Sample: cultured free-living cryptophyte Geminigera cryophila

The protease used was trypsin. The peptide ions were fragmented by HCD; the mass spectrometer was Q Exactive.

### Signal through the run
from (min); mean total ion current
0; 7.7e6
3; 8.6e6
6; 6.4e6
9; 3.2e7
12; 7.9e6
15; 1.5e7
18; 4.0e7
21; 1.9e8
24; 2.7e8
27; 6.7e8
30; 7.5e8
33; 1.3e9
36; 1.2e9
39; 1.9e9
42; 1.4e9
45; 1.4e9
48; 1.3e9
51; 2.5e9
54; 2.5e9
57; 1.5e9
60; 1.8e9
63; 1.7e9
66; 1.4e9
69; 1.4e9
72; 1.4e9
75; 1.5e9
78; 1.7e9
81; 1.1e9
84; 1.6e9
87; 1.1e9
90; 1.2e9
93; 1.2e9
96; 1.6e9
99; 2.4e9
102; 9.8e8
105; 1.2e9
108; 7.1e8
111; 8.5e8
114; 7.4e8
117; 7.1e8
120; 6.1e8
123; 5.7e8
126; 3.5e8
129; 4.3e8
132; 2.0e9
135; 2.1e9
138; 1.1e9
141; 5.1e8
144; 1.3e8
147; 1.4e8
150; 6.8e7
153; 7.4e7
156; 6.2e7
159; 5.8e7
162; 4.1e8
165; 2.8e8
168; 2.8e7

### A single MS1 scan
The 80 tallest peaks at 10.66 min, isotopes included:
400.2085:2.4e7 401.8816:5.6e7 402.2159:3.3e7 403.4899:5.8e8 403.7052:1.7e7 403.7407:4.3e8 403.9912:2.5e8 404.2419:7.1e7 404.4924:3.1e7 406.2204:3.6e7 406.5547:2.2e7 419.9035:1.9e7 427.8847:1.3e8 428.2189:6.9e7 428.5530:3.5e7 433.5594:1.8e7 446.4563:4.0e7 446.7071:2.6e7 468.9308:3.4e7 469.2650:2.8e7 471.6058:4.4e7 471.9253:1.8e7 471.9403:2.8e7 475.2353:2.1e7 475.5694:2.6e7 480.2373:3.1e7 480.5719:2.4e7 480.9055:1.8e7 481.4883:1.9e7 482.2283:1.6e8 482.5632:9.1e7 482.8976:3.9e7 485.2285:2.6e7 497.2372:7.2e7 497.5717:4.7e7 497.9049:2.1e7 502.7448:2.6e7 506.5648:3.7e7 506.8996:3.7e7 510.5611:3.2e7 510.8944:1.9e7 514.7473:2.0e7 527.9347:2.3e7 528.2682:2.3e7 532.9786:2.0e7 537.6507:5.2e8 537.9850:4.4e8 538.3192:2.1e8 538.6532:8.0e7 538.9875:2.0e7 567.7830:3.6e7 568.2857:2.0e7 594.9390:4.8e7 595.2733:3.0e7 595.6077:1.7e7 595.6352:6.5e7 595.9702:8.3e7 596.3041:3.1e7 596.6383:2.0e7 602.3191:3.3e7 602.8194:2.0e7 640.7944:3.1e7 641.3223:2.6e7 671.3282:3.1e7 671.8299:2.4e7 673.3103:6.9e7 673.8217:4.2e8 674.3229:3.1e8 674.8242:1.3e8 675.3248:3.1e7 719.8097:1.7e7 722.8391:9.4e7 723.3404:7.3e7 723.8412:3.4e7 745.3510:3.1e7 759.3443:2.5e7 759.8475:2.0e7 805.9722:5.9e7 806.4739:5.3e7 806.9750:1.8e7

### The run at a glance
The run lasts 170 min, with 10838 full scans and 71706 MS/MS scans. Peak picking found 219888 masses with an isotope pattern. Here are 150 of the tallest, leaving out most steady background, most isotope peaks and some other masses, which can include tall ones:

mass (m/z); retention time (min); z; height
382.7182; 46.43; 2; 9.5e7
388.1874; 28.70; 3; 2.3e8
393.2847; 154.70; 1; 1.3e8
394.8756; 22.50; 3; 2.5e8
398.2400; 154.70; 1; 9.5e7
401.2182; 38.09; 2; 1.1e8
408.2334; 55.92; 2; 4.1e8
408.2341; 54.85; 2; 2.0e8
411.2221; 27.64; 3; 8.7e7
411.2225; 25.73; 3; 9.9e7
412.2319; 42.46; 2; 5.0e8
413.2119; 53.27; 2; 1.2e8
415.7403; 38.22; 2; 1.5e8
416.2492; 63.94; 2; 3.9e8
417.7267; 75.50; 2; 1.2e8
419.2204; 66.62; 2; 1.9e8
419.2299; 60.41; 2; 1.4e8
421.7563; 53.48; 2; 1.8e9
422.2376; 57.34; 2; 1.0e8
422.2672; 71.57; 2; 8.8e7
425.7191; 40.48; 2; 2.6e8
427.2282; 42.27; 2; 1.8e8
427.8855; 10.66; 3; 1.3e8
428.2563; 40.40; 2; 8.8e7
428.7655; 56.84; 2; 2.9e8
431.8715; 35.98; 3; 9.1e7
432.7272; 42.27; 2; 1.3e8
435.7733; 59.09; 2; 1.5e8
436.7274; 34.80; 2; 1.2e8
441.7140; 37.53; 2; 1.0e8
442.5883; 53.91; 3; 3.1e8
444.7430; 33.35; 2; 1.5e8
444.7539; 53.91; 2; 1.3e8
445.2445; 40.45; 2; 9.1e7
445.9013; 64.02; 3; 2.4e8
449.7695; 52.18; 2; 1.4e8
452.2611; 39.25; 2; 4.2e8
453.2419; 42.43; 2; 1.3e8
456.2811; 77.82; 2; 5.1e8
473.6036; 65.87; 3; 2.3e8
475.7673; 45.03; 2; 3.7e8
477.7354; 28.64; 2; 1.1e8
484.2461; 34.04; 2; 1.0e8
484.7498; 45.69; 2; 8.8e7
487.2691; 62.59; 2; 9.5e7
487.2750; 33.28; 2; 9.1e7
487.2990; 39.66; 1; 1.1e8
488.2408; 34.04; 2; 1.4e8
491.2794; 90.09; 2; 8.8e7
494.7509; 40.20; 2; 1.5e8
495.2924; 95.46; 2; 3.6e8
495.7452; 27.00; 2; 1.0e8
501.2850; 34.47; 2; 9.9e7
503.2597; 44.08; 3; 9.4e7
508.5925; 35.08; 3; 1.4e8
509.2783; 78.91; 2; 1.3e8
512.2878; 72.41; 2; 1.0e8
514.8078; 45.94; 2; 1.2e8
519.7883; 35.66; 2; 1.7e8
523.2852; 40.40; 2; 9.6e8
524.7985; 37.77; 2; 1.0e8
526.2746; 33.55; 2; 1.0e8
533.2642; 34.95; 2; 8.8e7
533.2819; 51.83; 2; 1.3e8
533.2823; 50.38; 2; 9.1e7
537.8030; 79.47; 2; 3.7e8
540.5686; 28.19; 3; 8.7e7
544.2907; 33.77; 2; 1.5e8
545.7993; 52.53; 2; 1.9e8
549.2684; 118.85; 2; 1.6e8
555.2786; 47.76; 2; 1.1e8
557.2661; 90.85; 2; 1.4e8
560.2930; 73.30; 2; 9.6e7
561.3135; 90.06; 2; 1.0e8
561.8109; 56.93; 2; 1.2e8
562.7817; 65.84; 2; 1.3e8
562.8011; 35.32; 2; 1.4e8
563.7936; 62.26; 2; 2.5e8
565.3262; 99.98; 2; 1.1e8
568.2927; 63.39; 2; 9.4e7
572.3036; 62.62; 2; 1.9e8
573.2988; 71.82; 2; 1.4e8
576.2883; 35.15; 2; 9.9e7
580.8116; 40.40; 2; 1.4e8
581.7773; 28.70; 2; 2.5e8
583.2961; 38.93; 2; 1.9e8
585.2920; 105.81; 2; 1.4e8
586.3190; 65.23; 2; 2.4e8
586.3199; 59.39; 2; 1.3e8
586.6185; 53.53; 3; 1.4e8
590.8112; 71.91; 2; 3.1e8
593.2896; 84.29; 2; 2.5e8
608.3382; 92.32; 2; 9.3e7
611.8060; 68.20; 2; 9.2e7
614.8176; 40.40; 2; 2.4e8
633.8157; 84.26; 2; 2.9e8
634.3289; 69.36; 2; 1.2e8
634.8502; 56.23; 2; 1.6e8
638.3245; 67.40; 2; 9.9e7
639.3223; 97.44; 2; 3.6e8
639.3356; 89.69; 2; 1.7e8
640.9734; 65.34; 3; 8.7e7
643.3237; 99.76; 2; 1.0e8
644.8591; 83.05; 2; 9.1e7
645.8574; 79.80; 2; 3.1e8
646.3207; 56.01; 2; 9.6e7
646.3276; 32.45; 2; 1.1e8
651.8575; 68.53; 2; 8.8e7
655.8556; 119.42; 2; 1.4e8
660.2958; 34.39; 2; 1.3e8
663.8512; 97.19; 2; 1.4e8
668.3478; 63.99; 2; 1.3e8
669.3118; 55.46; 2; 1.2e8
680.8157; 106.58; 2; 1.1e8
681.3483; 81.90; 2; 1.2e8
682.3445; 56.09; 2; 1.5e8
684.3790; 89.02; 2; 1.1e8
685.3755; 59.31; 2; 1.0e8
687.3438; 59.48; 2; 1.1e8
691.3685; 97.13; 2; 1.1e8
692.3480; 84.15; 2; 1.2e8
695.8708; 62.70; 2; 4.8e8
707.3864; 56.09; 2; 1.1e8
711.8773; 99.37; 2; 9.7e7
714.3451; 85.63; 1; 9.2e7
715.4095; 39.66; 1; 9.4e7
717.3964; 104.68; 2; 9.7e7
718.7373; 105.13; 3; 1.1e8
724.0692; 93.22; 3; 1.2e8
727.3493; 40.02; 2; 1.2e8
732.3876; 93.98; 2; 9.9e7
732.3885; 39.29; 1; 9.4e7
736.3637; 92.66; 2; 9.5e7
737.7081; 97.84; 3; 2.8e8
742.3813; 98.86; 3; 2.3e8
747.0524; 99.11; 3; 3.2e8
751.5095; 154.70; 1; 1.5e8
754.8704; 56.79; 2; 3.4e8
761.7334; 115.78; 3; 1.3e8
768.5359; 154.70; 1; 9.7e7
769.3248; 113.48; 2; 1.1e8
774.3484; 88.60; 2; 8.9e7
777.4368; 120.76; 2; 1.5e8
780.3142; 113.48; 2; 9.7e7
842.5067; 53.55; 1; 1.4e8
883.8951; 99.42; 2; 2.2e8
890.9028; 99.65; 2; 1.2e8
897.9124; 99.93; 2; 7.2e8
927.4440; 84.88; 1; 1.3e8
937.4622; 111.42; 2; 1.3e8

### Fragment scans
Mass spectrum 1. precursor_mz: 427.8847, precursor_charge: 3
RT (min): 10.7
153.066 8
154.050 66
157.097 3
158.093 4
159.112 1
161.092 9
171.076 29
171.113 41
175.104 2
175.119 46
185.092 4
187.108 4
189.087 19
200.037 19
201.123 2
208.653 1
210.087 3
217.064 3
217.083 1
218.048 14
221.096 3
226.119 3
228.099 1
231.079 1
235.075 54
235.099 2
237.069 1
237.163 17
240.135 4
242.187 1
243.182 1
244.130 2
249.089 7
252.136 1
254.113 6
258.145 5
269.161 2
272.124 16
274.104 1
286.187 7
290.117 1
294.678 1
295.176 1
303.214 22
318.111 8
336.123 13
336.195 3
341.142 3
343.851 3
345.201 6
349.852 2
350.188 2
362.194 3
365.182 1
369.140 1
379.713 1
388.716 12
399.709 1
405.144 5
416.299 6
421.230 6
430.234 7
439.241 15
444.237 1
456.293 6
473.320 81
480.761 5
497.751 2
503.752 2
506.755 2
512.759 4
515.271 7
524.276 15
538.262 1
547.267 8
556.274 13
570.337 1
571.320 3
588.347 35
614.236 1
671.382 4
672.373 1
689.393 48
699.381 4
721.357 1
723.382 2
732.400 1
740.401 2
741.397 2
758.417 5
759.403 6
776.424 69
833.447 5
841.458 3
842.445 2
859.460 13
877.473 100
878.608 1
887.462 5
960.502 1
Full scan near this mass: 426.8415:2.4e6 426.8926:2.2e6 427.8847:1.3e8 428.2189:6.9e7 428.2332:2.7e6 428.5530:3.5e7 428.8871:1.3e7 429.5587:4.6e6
Assignments: y1 +R (175.119), y2 +K (303.214), y3 +L (416.299), y3++ (208.653), y4 +G (473.320), y4++ (237.163), y5 +D (588.347), y5++ (294.678), y6 +T (689.393), y6++ (345.201), y7 +S (776.424), y7++ (388.716), y8 +T (877.473), y8++ (439.241), y9++ +M(+15.99) (512.759), y10++ +S (556.274), b2 +AV (171.113), b3 +S (258.145), y1-NH3 (158.093), y2-NH3 (286.187), y4-NH3 (456.293), y5-H2O (570.337), y5-NH3 (571.320), y6-H2O (671.382), y6-NH3 (672.373), y6-H2O++ (336.195), y7-H2O (758.417), y7-NH3 (759.403), y7-H2O++ (379.713), y8-H2O (859.460), y8-H2O++ (430.234), y9-CH4SO++ (480.761), y9-H2O++ (503.752), y10-CH4SO++ (524.276), y10-H2O++ (547.267), b3-H2O (240.135), int(VS-CO) (159.112), int(TS-CO) (161.092), int(TS-H2O) (171.076), int(VS) (187.108), int(TS) (189.087), int(SM(+15.99)-H2O) (217.064), int(TD) (217.083), int(M(+15.99)T-CO) (221.096), int(M(+15.99)T-H2O) (231.079), int(SM(+15.99)) (235.075), int(LK) (242.187), int(M(+15.99)T) (249.089), int(TDG) (274.104), int(SM(+15.99)T-H2O) (318.111), int(SM(+15.99)T) (336.123)
Suggested sequence: AVSM(+15.99)TSTDGLKR (90%)

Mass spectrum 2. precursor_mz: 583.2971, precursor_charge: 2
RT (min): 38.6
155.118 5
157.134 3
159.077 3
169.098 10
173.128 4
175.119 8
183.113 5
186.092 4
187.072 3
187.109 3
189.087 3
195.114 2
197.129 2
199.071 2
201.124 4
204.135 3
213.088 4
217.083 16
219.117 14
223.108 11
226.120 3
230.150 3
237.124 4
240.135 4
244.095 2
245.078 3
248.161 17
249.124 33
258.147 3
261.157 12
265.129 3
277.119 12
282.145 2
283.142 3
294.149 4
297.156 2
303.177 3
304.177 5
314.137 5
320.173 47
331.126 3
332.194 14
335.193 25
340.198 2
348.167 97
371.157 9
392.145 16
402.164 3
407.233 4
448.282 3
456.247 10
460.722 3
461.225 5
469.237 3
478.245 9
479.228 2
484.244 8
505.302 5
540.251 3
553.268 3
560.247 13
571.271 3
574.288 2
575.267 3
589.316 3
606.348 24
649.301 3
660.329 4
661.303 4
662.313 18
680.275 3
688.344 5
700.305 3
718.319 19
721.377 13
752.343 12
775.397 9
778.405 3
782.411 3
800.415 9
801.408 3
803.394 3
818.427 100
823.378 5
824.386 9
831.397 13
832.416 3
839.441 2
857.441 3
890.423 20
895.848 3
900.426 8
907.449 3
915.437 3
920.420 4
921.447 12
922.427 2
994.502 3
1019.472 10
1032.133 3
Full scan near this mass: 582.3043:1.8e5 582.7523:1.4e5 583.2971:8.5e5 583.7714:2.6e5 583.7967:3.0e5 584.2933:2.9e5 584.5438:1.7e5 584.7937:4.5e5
Assignments: y2 +TK (248.161), y3 +S (335.193), y4 +I (448.282), y5 +G (505.302), y6 +T (606.348), y7 +D (721.377), y8 +P (818.427), y9++ +H (478.245), b3 +(-17.03)-QVH (348.167), b5 +PD (560.247), b6 +T (661.303), b7 +G (718.319), b8 +I (831.397), b10 +ST (1019.472), y2-H2O (230.150), y6-NH3 (589.316), y8-H2O (800.415), y8-NH3 (801.408), y9-H2O++ (469.237), b7-H2O (700.305), b9-H2O (900.426), a2 (183.113), a3 (320.173), prec-H2O++ (574.288), int(TG) (159.077), int(IS-CO) (173.128), int(ST) (189.087), int(DT-H2O) (199.071), int(IS) (201.124), int(PD) (213.088), int(DT) (217.083), int(GIS-H2O) (240.135), int(GIS) (258.147), int(PDT) (314.137), int(PDTG) (371.157), int(PDTGI) (484.244), int(PDTGIS) (571.271)
Suggested sequence: (-17.03)-QVHPDTGISTK (99%)

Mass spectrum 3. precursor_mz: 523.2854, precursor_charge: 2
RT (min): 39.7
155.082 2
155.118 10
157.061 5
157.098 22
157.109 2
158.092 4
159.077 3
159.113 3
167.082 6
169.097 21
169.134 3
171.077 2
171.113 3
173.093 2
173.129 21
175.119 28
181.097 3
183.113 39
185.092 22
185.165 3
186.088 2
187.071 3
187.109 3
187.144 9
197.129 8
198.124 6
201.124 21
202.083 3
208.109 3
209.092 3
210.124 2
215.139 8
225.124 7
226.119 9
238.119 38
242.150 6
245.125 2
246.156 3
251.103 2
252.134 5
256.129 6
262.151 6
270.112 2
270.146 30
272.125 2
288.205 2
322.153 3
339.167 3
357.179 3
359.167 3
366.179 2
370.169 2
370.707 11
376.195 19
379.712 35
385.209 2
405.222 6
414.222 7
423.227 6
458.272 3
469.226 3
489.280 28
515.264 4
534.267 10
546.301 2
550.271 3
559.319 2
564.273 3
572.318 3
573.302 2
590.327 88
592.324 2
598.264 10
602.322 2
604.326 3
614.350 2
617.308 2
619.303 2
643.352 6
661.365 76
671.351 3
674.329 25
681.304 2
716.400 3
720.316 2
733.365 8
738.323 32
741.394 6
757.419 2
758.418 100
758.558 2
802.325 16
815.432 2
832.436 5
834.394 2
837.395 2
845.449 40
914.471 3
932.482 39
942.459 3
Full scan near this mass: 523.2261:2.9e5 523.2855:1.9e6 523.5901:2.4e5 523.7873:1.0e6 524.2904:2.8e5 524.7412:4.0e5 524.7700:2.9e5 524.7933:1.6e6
Assignments: y1 +R (175.119), y2 +S (262.151), y3 +N (376.195), y4 +L (489.280), y5 +T (590.327), y6 +A (661.365), y7 +P (758.418), y7++ (379.712), y8 +S (845.449), y8++ (423.227), y9 +S (932.482), b2 +LS (201.124), b4 +SP (385.209), y1-H2O (157.109), y1-NH3 (158.092), y2-NH3 (245.125), y3-NH3 (359.167), y5-H2O (572.318), y5-NH3 (573.302), y6-H2O (643.352), y7-NH3 (741.394), y7-H2O++ (370.707), y8-H2O++ (414.222), y9-H2O (914.471), b2-H2O (183.113), b3-H2O (270.146), a2 (173.129), int(AT-H2O) (155.082), int(SP-CO) (157.098), int(SP-H2O) (167.082), int(PA) (169.097), int(AT) (173.093), int(SP) (185.092), int(TL-CO) (187.144), int(TL-H2O) (197.129), int(NS) (202.083), int(TL) (215.139), int(SPA-H2O) (238.119), int(SPA) (256.129), int(SSP) (272.125), int(SPAT) (357.179)
Suggested sequence: LSSPATLNSR (99%)

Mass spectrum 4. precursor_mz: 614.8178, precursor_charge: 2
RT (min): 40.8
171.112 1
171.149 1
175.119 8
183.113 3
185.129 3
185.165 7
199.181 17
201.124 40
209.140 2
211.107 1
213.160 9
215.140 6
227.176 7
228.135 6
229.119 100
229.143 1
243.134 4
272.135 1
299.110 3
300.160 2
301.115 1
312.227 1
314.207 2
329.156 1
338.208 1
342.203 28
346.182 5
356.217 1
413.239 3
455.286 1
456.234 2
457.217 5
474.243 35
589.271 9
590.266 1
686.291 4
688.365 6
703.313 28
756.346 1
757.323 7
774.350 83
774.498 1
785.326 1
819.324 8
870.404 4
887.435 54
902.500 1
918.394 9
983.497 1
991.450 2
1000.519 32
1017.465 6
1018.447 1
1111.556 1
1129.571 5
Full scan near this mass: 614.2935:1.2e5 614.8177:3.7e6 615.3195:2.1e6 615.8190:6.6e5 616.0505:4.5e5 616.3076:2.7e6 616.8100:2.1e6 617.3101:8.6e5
Assignments: y1 +R (175.119), y3 +GN (346.182), y4 +Q (474.243), y5 +D (589.271), y6 +N (703.313), y7 +A (774.350), y8 +I (887.435), y9 +I (1000.519), y10 +E (1129.571), b2 +VE (229.119), b3 +I (342.203), b4 +I (455.286), y2-NH3 (272.135), y3-NH3 (329.156), y4-H2O (456.234), y4-NH3 (457.217), y6-NH3 (686.291), y7-H2O (756.346), y7-NH3 (757.323), y8-NH3 (870.404), y9-NH3 (983.497), y10-H2O (1111.556), b2-H2O (211.107), a2 (201.124), a3 (314.207), int(IA) (185.129), int(II-CO) (199.181), int(EI-CO) (215.140), int(II) (227.176), int(EI) (243.134), int(AND) (301.115), int(EII-H2O) (338.208), int(EII) (356.217)
Suggested sequence: VEIIANDQGNR (70%) / VEILANDQGNR (30%)

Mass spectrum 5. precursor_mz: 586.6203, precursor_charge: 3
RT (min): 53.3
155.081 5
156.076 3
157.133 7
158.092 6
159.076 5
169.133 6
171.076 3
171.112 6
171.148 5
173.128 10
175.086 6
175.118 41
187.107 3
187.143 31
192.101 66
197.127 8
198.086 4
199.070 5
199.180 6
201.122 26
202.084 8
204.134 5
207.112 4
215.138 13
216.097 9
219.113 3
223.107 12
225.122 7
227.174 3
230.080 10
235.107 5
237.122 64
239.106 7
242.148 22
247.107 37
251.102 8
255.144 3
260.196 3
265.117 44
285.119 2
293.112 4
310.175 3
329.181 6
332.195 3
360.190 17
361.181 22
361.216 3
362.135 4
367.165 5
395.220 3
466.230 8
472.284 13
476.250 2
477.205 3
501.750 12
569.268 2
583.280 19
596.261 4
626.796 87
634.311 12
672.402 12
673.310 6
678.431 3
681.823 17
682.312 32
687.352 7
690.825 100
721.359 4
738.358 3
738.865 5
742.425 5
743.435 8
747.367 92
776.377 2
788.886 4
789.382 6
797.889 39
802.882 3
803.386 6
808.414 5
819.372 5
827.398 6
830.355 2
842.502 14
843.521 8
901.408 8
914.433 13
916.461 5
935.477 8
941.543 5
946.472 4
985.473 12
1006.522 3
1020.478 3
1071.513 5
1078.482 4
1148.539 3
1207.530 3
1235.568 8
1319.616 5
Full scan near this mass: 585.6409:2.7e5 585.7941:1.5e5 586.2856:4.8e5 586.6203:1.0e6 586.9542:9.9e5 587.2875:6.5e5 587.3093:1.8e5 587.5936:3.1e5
Assignments: y1 +R (175.118), y3 +GE (361.181), y8++ (466.230), y9++ +A (501.750), y10++ +Y (583.280), y11++ +S (626.796), y12++ +Q (690.825), y13++ +I (747.367), y14++ +T (797.889), b2 +YT (265.117), b7 (827.398), y1-NH3 (158.092), y5-H2O (569.268), y9-NH3 (985.473), y11-NH3 (1235.568), y12-H2O++ (681.823), y12-NH3++ (682.312), y14-H2O++ (788.886), y14-NH3++ (789.382), b2-H2O (247.107), b3-H2O (360.190), a2 (237.122), int(AS) (159.076), int(TI-CO) (187.143), int(TI-H2O) (197.127), int(QS-H2O) (198.086), int(YA-CO) (207.112), int(TI) (215.138), int(QS) (216.097), int(SY-CO) (223.107), int(YA) (235.107), int(IQ) (242.148), int(SY) (251.102), int(IQS) (329.181)
Suggested sequence: YTIQSYASTRPEGER (99%)

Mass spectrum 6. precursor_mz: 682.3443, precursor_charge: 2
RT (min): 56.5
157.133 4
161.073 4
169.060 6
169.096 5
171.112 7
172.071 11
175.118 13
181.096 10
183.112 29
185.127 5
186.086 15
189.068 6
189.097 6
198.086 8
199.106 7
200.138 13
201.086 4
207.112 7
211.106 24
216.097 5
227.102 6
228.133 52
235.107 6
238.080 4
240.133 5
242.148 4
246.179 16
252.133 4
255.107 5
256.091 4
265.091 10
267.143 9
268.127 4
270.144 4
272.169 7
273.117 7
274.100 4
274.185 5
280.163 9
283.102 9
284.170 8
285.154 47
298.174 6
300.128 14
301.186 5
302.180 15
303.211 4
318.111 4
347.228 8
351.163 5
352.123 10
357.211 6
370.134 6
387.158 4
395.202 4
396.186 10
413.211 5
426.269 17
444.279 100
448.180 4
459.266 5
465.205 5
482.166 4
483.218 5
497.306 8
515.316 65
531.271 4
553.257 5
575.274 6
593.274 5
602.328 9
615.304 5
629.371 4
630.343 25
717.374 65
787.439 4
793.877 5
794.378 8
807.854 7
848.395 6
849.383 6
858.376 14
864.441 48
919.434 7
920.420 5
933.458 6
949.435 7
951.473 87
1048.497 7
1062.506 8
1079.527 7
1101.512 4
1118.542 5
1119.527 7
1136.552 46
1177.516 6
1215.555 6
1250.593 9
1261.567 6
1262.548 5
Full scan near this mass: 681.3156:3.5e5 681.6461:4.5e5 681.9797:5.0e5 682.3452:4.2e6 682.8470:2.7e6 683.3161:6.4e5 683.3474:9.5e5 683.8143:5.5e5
Assignments: y2 +VK (246.179), y3 +T (347.228), y4 +P (444.279), y5 +A (515.316), y6 +D (630.343), y7 +S (717.374), y8 +F (864.441), y9 +S (951.473), y10 +Q (1079.527), y11 +G (1136.552), y12 +N (1250.593), b2 +LN (228.133), b3 +G (285.154), b4 +Q (413.211), y4-H2O (426.269), y5-H2O (497.306), y9-H2O (933.458), y10-NH3 (1062.506), y11-H2O (1118.542), y11-NH3 (1119.527), b2-NH3 (211.106), b3-H2O (267.143), b3-NH3 (268.127), b4-H2O (395.202), b4-NH3 (396.186), b5-NH3 (483.218), a2 (200.138), int(AP) (169.096), int(PT-CO) (171.112), int(NG) (172.071), int(PT-H2O) (181.096), int(GQ) (186.086), int(QS-H2O) (198.086), int(PT) (199.106), int(SF-CO) (207.112), int(QS) (216.097), int(SF) (235.107), int(APT-H2O) (252.133), int(GQS-H2O) (255.107), int(SDA-H2O) (256.091), int(APT) (270.144), int(GQS) (273.117), int(SDA) (274.100), int(PTV-H2O) (280.163), int(PTV) (298.174), int(NGQ) (300.128), int(NGQS) (387.158)
Suggested sequence: LNGQSFSDAPTVK (99%)

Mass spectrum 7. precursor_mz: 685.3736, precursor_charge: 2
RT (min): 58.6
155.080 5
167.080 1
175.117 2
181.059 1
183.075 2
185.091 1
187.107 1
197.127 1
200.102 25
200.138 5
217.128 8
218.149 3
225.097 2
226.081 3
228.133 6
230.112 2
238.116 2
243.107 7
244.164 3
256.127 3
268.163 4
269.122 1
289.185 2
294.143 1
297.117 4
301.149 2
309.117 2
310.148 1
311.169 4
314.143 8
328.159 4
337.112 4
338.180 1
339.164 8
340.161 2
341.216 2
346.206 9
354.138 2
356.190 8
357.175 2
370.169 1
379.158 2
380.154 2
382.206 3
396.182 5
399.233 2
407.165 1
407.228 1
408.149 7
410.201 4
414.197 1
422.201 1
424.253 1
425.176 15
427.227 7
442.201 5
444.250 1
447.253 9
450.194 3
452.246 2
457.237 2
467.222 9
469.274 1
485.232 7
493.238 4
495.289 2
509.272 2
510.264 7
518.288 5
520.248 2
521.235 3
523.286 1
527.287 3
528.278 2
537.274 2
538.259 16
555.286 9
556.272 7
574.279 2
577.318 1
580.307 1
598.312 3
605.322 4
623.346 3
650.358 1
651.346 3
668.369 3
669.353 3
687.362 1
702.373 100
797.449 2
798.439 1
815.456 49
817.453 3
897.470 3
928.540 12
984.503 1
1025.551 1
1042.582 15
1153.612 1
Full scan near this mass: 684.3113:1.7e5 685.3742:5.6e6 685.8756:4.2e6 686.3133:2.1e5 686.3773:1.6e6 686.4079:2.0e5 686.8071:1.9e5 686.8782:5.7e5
Assignments: y2 +AK (218.149), y3 +A (289.185), y4 +G (346.206), y5 +T (447.253), y6 +A (518.288), y7 +S (605.322), y8 +P (702.373), y9 +I (815.456), y10 +I (928.540), y11 +N (1042.582), b3 +GAA (200.102), b4 +Q (328.159), b5 +N (442.201), b6 +I (555.286), b7 +I (668.369), y2-H2O (200.138), y9-H2O (797.449), y11-NH3 (1025.551), y12-NH3 (1153.612), b4-H2O (310.148), b5-NH3 (425.176), b6-H2O (537.274), b6-NH3 (538.259), b7-H2O (650.358), b7-NH3 (651.346), a6 (527.287), int(PS-H2O) (167.080), int(PS) (185.091), int(NI) (228.133), int(ATG) (230.112), int(PSA-H2O) (238.116), int(QN) (243.107), int(PSA) (256.127), int(ATGA) (301.149), int(AQN) (314.143), int(NII) (341.216), int(QNI) (356.190), int(PSAT) (357.175), int(PSATG) (414.197), int(AQNI) (427.227), int(QNII) (469.274), int(PSATGA) (485.232)
Suggested sequence: GAAQNIIPSATGAAK (99%)

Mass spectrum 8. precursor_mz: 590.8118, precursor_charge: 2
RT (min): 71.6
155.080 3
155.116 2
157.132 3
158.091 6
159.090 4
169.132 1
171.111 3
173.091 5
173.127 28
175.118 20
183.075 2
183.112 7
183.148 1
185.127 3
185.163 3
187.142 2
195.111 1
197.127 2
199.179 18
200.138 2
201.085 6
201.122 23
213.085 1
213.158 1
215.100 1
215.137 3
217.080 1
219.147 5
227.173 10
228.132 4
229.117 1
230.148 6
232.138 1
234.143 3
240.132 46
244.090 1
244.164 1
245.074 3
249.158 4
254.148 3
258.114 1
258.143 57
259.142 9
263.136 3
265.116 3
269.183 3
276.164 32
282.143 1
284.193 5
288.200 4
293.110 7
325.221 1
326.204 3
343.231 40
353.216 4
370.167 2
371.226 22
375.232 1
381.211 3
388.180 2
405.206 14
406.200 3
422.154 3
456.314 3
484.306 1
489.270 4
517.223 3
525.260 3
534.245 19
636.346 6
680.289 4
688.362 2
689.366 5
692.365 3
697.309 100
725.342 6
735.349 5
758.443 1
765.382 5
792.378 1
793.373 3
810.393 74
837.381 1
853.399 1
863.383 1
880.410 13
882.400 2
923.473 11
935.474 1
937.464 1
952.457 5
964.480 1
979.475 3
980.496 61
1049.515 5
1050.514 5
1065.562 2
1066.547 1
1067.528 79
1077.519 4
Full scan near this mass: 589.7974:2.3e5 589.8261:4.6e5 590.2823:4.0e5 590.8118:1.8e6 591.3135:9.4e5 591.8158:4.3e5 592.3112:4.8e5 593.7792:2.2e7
Assignments: y1 +R (175.118), y2 +T (276.164), y3 +E (405.206), y4 +E (534.245), y5 +Y (697.309), y6 +I (810.393), y7 +L (923.473), y8 +G (980.496), y9 +S (1067.528), b2 +IS (201.122), b3 +G (258.143), b4 +L (371.226), b5 +I (484.306), y1-NH3 (158.091), y3-NH3 (388.180), y4-NH3 (517.223), y5-NH3 (680.289), y6-H2O (792.378), y6-NH3 (793.373), y9-H2O (1049.515), y9-H2O++ (525.260), b2-H2O (183.112), b3-H2O (240.132), b4-H2O (353.216), a2 (173.127), a3 (230.148), a4 (343.231), a5 (456.314), int(GL) (171.111), int(LI-CO) (199.179), int(LI) (227.173), int(YE-CO) (265.116), int(GLI) (284.193), int(YE) (293.110), int(YEE) (422.154), y9-H2O M+1 (1050.514)
Suggested sequence: ISGLIYEETR (99%)

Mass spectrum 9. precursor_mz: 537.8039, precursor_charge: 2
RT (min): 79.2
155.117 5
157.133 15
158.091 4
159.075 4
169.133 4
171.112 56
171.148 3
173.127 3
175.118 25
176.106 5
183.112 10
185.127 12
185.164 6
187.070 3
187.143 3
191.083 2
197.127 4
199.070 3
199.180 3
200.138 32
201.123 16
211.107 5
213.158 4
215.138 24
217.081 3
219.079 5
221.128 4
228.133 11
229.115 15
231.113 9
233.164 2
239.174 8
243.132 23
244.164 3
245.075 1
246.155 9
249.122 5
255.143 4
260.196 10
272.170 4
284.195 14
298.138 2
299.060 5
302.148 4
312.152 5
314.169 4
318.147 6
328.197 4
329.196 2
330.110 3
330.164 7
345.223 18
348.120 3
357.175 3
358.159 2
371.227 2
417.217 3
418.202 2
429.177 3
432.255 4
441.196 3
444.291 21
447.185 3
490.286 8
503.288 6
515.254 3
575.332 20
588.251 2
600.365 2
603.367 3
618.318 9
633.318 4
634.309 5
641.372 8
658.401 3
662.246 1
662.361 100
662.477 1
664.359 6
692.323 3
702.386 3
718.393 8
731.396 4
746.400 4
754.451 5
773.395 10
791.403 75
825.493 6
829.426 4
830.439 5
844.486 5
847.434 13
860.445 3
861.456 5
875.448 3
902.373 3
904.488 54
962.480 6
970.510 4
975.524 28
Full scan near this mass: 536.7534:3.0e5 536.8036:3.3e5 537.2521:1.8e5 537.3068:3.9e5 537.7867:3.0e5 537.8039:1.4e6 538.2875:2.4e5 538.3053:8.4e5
Assignments: y1 +R (175.118), y2 +A (246.155), y3 +V (345.223), y4 +V (444.291), y5 +M (575.332), y6 +S (662.361), y7 +E (791.403), y8 +L (904.488), y9 +A (975.524), b2 +VA (171.112), b3 +L (284.195), y1-NH3 (158.091), y3-NH3 (328.197), y7-H2O (773.395), int(AL-CO) (157.133), int(AL) (185.127), int(SM-CO) (191.083), int(ES-H2O) (199.070), int(LE-CO) (215.138), int(ES) (217.081), int(SM) (219.079), int(MV) (231.113), int(LE) (243.132), int(LES-H2O) (312.152), int(ALE) (314.169), int(SMV) (318.147), int(ESM-H2O) (330.110), int(LES) (330.164), int(ESM) (348.120), int(SMVV) (417.217), int(ESMV) (447.185)
Suggested sequence: VALESMVVAR (99%)

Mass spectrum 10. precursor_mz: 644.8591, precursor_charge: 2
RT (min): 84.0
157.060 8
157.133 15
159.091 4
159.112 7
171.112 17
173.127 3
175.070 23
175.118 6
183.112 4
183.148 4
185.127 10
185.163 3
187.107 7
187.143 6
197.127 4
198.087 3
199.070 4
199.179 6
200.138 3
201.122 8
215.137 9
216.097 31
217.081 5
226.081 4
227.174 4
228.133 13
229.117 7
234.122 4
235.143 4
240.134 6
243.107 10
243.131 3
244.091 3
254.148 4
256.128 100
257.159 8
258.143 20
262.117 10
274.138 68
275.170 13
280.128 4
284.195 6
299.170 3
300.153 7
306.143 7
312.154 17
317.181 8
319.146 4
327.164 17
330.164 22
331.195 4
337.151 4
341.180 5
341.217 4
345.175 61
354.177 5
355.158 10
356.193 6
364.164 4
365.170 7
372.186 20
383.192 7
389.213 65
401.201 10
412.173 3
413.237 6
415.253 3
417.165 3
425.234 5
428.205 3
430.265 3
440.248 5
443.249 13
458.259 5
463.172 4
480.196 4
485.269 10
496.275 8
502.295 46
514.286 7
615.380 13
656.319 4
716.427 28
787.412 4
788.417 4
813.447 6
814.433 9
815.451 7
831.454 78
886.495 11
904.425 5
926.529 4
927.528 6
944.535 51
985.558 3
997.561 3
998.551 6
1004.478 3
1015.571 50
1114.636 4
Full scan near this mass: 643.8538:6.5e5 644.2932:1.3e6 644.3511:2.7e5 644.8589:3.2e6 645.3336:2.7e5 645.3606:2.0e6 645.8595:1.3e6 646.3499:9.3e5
Assignments: y2 +QK (275.170), y3 +N (389.213), y4 +I (502.295), y5 +I (615.380), y6 +T (716.427), y7 +D (831.454), y8 +I (944.535), y9 +A (1015.571), y10 +V (1114.636), b2 +SS (175.070), b3 +V (274.138), b4 +A (345.175), b5 +I (458.259), b8 +DTI (787.412), y2-H2O (257.159), y2-NH3 (258.143), y3-NH3 (372.186), y4-NH3 (485.269), y7-H2O (813.447), y7-NH3 (814.433), y8-H2O (926.529), y9-H2O (997.561), y9-NH3 (998.551), b2-H2O (157.060), b3-H2O (256.128), b4-H2O (327.164), b5-H2O (440.248), b7-H2O (656.319), a4 (317.181), a5 (430.265), int(AI-CO) (157.133), int(SV-CO) (159.112), int(VA) (171.112), int(AI) (185.127), int(SV) (187.107), int(TI-CO) (187.143), int(TI-H2O) (197.127), int(DT-H2O) (199.070), int(II-CO) (199.179), int(IN-CO) (200.138), int(ID-CO) (201.122), int(TI) (215.137), int(DT) (217.081), int(II) (227.174), int(IN) (228.133), int(ID) (229.117), int(NQ) (243.107), int(VAI) (284.195), int(AID) (300.153), int(IDT-H2O) (312.154), int(IDT) (330.164), int(IIN) (341.217), int(INQ) (356.193), int(AIDT) (401.201), int(IDTI) (443.249)
Suggested sequence: SSVAIDTIINQK (99%)

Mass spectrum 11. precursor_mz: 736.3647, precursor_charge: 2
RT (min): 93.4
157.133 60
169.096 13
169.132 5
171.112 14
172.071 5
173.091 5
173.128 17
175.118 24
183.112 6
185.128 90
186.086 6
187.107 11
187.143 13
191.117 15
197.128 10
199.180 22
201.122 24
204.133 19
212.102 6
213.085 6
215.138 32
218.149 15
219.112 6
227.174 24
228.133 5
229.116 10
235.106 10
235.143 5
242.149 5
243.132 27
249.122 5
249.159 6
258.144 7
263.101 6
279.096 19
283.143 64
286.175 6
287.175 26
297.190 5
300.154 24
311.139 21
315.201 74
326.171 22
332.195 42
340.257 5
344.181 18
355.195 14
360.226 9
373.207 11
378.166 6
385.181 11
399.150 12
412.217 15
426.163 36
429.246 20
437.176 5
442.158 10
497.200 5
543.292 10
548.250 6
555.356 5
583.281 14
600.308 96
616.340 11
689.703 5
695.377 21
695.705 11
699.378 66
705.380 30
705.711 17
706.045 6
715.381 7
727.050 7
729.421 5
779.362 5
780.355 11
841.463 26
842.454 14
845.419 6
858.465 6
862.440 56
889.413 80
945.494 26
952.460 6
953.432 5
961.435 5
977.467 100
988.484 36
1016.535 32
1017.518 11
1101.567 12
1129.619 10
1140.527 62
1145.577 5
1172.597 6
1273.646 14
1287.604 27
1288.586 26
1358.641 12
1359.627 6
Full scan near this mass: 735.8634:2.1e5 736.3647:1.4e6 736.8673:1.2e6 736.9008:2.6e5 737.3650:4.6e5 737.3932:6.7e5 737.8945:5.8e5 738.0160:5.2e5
Assignments: y2 +AK (218.149), y3 +P (315.201), y4 +N (429.246), y5 +N (543.292), y6 +G (600.308), y7 +V (699.378), y8 +Y (862.440), y9 +D (977.467), y10 +Y (1140.527), y11 +F (1287.604), y12 +A (1358.641), b2 +LA (185.128), b3 +F (332.195), y2-NH3 (201.122), y3-H2O (297.190), y4-NH3 (412.217), y6-NH3 (583.281), y8-NH3 (845.419), a2 (157.133), int(PA) (169.096), int(GN) (172.071), int(AF-CO) (191.117), int(NP) (212.102), int(AF) (219.112), int(YD) (279.096), int(FY-CO) (283.143), int(FY) (311.139), int(DYV) (378.166), int(VGNN) (385.181), int(FYD) (426.163), int(YDY) (442.158), int(AFYD) (497.200)
Suggested sequence: LAFYDYVGNNPAK (99%)

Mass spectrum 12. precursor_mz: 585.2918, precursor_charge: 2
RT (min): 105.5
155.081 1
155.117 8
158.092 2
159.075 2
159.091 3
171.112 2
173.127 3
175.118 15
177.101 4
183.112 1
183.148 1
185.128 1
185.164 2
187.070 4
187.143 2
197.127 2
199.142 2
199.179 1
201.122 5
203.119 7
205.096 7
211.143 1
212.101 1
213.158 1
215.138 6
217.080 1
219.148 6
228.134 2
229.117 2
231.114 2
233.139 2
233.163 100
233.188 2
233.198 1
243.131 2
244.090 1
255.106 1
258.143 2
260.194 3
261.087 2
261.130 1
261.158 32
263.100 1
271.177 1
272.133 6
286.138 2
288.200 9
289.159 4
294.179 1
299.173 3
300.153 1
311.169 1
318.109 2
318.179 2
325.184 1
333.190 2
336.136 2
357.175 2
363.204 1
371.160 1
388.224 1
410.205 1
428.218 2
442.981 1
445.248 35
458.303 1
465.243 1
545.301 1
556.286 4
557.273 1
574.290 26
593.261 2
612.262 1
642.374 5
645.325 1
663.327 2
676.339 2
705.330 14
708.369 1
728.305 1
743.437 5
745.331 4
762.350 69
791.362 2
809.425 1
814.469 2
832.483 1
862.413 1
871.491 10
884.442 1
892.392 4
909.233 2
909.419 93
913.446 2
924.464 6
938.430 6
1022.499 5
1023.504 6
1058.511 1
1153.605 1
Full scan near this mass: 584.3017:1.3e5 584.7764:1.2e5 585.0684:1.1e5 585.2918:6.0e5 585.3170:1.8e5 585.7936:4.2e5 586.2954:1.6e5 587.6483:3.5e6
Assignments: y1 +R (175.118), y2 +N (289.159), y3 +V (388.224), y4 +G (445.248), y5 +E (574.290), y6 +M (705.330), y7 +G (762.350), y8 +F (909.419), y9 +L (1022.499), b2 +FL (261.158), b4 +FG (465.243), y1-NH3 (158.092), y2-NH3 (272.133), y4-NH3 (428.218), y7-NH3 (745.331), y8-NH3 (892.392), a2 (233.163), int(EG-CO) (159.075), int(FG-CO) (177.101), int(EG) (187.070), int(FG) (205.096), int(ME) (261.087), int(EGV) (286.138), int(GME) (318.109), int(LFG) (318.179), int(FGM) (336.136), y9 M+1 (1023.504)
Suggested sequence: FLFGMEGVNR (99%)

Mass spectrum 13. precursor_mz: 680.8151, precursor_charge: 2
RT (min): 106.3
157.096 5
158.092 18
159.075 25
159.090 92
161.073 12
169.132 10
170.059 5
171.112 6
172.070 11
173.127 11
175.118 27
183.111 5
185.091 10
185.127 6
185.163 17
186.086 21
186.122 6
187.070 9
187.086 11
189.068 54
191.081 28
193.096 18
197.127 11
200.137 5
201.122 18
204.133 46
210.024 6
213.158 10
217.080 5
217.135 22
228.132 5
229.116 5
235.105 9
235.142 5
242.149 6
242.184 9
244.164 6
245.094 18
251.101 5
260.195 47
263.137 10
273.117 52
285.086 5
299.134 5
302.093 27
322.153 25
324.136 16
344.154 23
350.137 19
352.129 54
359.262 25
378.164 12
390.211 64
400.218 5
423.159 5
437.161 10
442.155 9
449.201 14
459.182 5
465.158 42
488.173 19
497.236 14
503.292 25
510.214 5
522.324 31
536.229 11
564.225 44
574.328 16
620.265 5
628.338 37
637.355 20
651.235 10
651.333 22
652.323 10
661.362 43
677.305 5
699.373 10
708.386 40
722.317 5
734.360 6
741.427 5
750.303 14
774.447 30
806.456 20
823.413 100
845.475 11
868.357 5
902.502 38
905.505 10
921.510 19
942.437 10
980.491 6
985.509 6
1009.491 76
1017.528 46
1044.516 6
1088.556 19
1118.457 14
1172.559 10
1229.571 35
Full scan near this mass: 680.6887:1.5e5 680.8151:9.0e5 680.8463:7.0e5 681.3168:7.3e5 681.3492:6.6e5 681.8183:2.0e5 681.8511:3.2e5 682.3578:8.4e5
Assignments: y2 +IK (260.195), y3 +V (359.262), y4 +Y (522.324), y5 +D (637.355), y6 +A (708.386), y7 +D (823.413), y8 +W (1009.491), y9 +Y (1172.559), y10 +G (1229.571), b2 +MG (189.068), b3 +Y (352.129), y2-H2O (242.184), a2 (161.073), a3 (324.136), int(DAD) (302.093), int(DYV) (378.164), int(ADYV) (449.201), int(DADY) (465.158), int(WDAD) (488.173), immonium W (159.090)
Suggested sequence: MGYWDADYVIK (99%)

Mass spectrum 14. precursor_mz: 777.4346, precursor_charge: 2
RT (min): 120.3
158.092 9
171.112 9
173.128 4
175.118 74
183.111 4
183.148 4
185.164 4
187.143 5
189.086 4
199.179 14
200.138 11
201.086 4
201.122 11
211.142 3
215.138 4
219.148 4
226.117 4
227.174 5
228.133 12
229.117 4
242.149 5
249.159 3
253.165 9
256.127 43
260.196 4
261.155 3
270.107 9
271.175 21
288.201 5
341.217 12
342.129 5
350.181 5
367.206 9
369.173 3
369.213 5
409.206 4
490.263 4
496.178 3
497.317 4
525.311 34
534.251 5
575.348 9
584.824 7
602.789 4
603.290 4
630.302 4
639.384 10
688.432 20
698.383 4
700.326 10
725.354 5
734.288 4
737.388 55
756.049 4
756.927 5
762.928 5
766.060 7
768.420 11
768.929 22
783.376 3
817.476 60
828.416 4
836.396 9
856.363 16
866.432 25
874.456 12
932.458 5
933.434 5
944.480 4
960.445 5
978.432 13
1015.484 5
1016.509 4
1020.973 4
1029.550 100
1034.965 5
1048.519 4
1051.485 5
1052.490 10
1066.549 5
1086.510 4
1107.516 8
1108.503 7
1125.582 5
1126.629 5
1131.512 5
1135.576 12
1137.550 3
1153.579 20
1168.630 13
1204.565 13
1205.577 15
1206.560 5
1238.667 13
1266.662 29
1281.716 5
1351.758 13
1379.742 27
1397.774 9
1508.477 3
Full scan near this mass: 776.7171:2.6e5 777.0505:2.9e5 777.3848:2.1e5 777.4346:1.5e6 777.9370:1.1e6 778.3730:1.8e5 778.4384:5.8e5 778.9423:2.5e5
Assignments: y1 +R (175.118), y2 +I (288.201), y5 +SSI (575.348), y6 +I (688.432), y7 +E (817.476), y9 +PD (1029.550), b2 +(+42.01)-VN (256.127), b3 +I (369.213), b4 +R (525.311), b6 +PD (737.388), b7 +E (866.432), b8++ +I (490.263), b9 +S (1066.549), b10 +S (1153.579), b11 +I (1266.662), b12 +I (1379.742), y1-NH3 (158.092), y2-NH3 (271.175), y10-NH3 (1168.630), y11-NH3 (1281.716), y12-NH3++ (698.383), b10-H2O (1135.576), a2 (228.133), a3 (341.217), a4 (497.317), a10 (1125.582), a11 (1238.667), a12 (1351.758), prec-H2O++ (768.420), int(IS-CO) (173.128), int(IS-H2O) (183.111), int(II-CO) (199.179), int(IS) (201.122), int(II) (227.174), int(PDE) (342.129)
Suggested sequence: (+42.01)-VNIRPDEISSIIR (99%)

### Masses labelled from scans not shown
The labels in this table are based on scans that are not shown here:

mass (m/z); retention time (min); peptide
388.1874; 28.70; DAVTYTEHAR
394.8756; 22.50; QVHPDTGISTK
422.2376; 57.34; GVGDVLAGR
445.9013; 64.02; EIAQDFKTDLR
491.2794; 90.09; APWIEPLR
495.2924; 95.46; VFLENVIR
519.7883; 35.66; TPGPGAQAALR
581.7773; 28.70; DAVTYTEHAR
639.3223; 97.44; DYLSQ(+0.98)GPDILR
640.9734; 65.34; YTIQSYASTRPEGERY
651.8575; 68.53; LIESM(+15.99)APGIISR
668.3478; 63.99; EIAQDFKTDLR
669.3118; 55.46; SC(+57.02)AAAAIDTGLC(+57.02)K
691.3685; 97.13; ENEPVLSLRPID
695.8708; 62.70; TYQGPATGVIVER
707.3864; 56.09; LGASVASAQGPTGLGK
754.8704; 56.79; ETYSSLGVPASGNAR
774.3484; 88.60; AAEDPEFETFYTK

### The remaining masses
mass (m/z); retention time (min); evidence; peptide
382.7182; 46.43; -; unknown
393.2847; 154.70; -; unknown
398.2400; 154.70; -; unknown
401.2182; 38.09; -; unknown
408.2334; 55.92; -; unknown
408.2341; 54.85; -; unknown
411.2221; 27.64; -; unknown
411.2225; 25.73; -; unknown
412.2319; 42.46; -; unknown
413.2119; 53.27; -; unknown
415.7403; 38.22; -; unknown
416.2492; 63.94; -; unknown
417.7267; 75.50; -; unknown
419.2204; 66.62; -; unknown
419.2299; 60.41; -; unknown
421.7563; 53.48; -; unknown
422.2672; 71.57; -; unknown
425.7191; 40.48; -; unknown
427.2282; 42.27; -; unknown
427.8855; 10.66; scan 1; AVSM(+15.99)TSTDGLKR
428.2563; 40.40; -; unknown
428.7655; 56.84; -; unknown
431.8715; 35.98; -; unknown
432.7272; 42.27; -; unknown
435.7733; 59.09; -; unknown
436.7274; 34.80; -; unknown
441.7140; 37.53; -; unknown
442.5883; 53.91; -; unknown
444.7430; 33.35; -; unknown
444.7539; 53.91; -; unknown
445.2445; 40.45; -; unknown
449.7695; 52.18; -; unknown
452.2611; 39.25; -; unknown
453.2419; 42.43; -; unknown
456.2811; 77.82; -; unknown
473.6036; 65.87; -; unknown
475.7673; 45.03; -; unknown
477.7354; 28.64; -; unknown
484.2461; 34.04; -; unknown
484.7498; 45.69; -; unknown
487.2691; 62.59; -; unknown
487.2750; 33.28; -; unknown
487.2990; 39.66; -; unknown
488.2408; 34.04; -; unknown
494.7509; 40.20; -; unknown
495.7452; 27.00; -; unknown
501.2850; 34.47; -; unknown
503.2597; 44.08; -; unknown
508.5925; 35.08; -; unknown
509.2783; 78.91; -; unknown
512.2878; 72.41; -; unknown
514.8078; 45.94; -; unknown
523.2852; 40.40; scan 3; LSSPATLNSR
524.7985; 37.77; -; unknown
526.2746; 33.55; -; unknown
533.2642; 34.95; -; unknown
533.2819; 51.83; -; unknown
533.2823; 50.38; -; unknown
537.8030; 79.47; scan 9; VALESMVVAR
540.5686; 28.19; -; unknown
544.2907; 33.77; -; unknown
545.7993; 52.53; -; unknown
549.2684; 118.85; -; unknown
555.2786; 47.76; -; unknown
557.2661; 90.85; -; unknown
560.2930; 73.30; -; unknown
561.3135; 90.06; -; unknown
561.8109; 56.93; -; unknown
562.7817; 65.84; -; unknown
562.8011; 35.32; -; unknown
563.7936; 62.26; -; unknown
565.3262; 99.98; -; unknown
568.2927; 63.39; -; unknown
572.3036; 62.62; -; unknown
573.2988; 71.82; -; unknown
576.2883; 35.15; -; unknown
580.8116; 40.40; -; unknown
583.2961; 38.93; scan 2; (-17.03)-QVHPDTGISTK
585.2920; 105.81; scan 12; FLFGMEGVNR
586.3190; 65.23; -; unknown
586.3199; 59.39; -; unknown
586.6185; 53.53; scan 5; YTIQSYASTRPEGER
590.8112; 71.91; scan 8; ISGLIYEETR
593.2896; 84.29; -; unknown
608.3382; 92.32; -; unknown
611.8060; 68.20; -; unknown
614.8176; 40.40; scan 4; VEIIANDQGNR (I or L uncertain)
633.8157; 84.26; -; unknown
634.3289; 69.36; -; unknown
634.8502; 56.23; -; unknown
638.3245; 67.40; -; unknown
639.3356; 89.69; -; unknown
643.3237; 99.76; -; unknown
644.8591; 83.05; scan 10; SSVAIDTIINQK
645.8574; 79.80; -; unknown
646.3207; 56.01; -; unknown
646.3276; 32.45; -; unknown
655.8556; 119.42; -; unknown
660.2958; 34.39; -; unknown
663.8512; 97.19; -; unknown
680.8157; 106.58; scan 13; MGYWDADYVIK
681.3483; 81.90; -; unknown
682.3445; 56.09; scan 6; LNGQSFSDAPTVK
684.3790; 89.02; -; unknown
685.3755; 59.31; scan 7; GAAQNIIPSATGAAK
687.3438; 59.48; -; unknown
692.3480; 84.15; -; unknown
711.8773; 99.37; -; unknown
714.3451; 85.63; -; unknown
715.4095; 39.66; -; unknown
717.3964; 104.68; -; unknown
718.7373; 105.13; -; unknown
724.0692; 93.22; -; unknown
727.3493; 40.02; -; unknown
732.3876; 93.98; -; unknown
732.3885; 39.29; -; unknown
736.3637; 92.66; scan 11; LAFYDYVGNNPAK
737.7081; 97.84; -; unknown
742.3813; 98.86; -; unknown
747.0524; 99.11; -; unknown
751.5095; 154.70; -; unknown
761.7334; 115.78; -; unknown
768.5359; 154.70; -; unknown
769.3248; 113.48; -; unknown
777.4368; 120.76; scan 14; (+42.01)-VNIRPDEISSIIR
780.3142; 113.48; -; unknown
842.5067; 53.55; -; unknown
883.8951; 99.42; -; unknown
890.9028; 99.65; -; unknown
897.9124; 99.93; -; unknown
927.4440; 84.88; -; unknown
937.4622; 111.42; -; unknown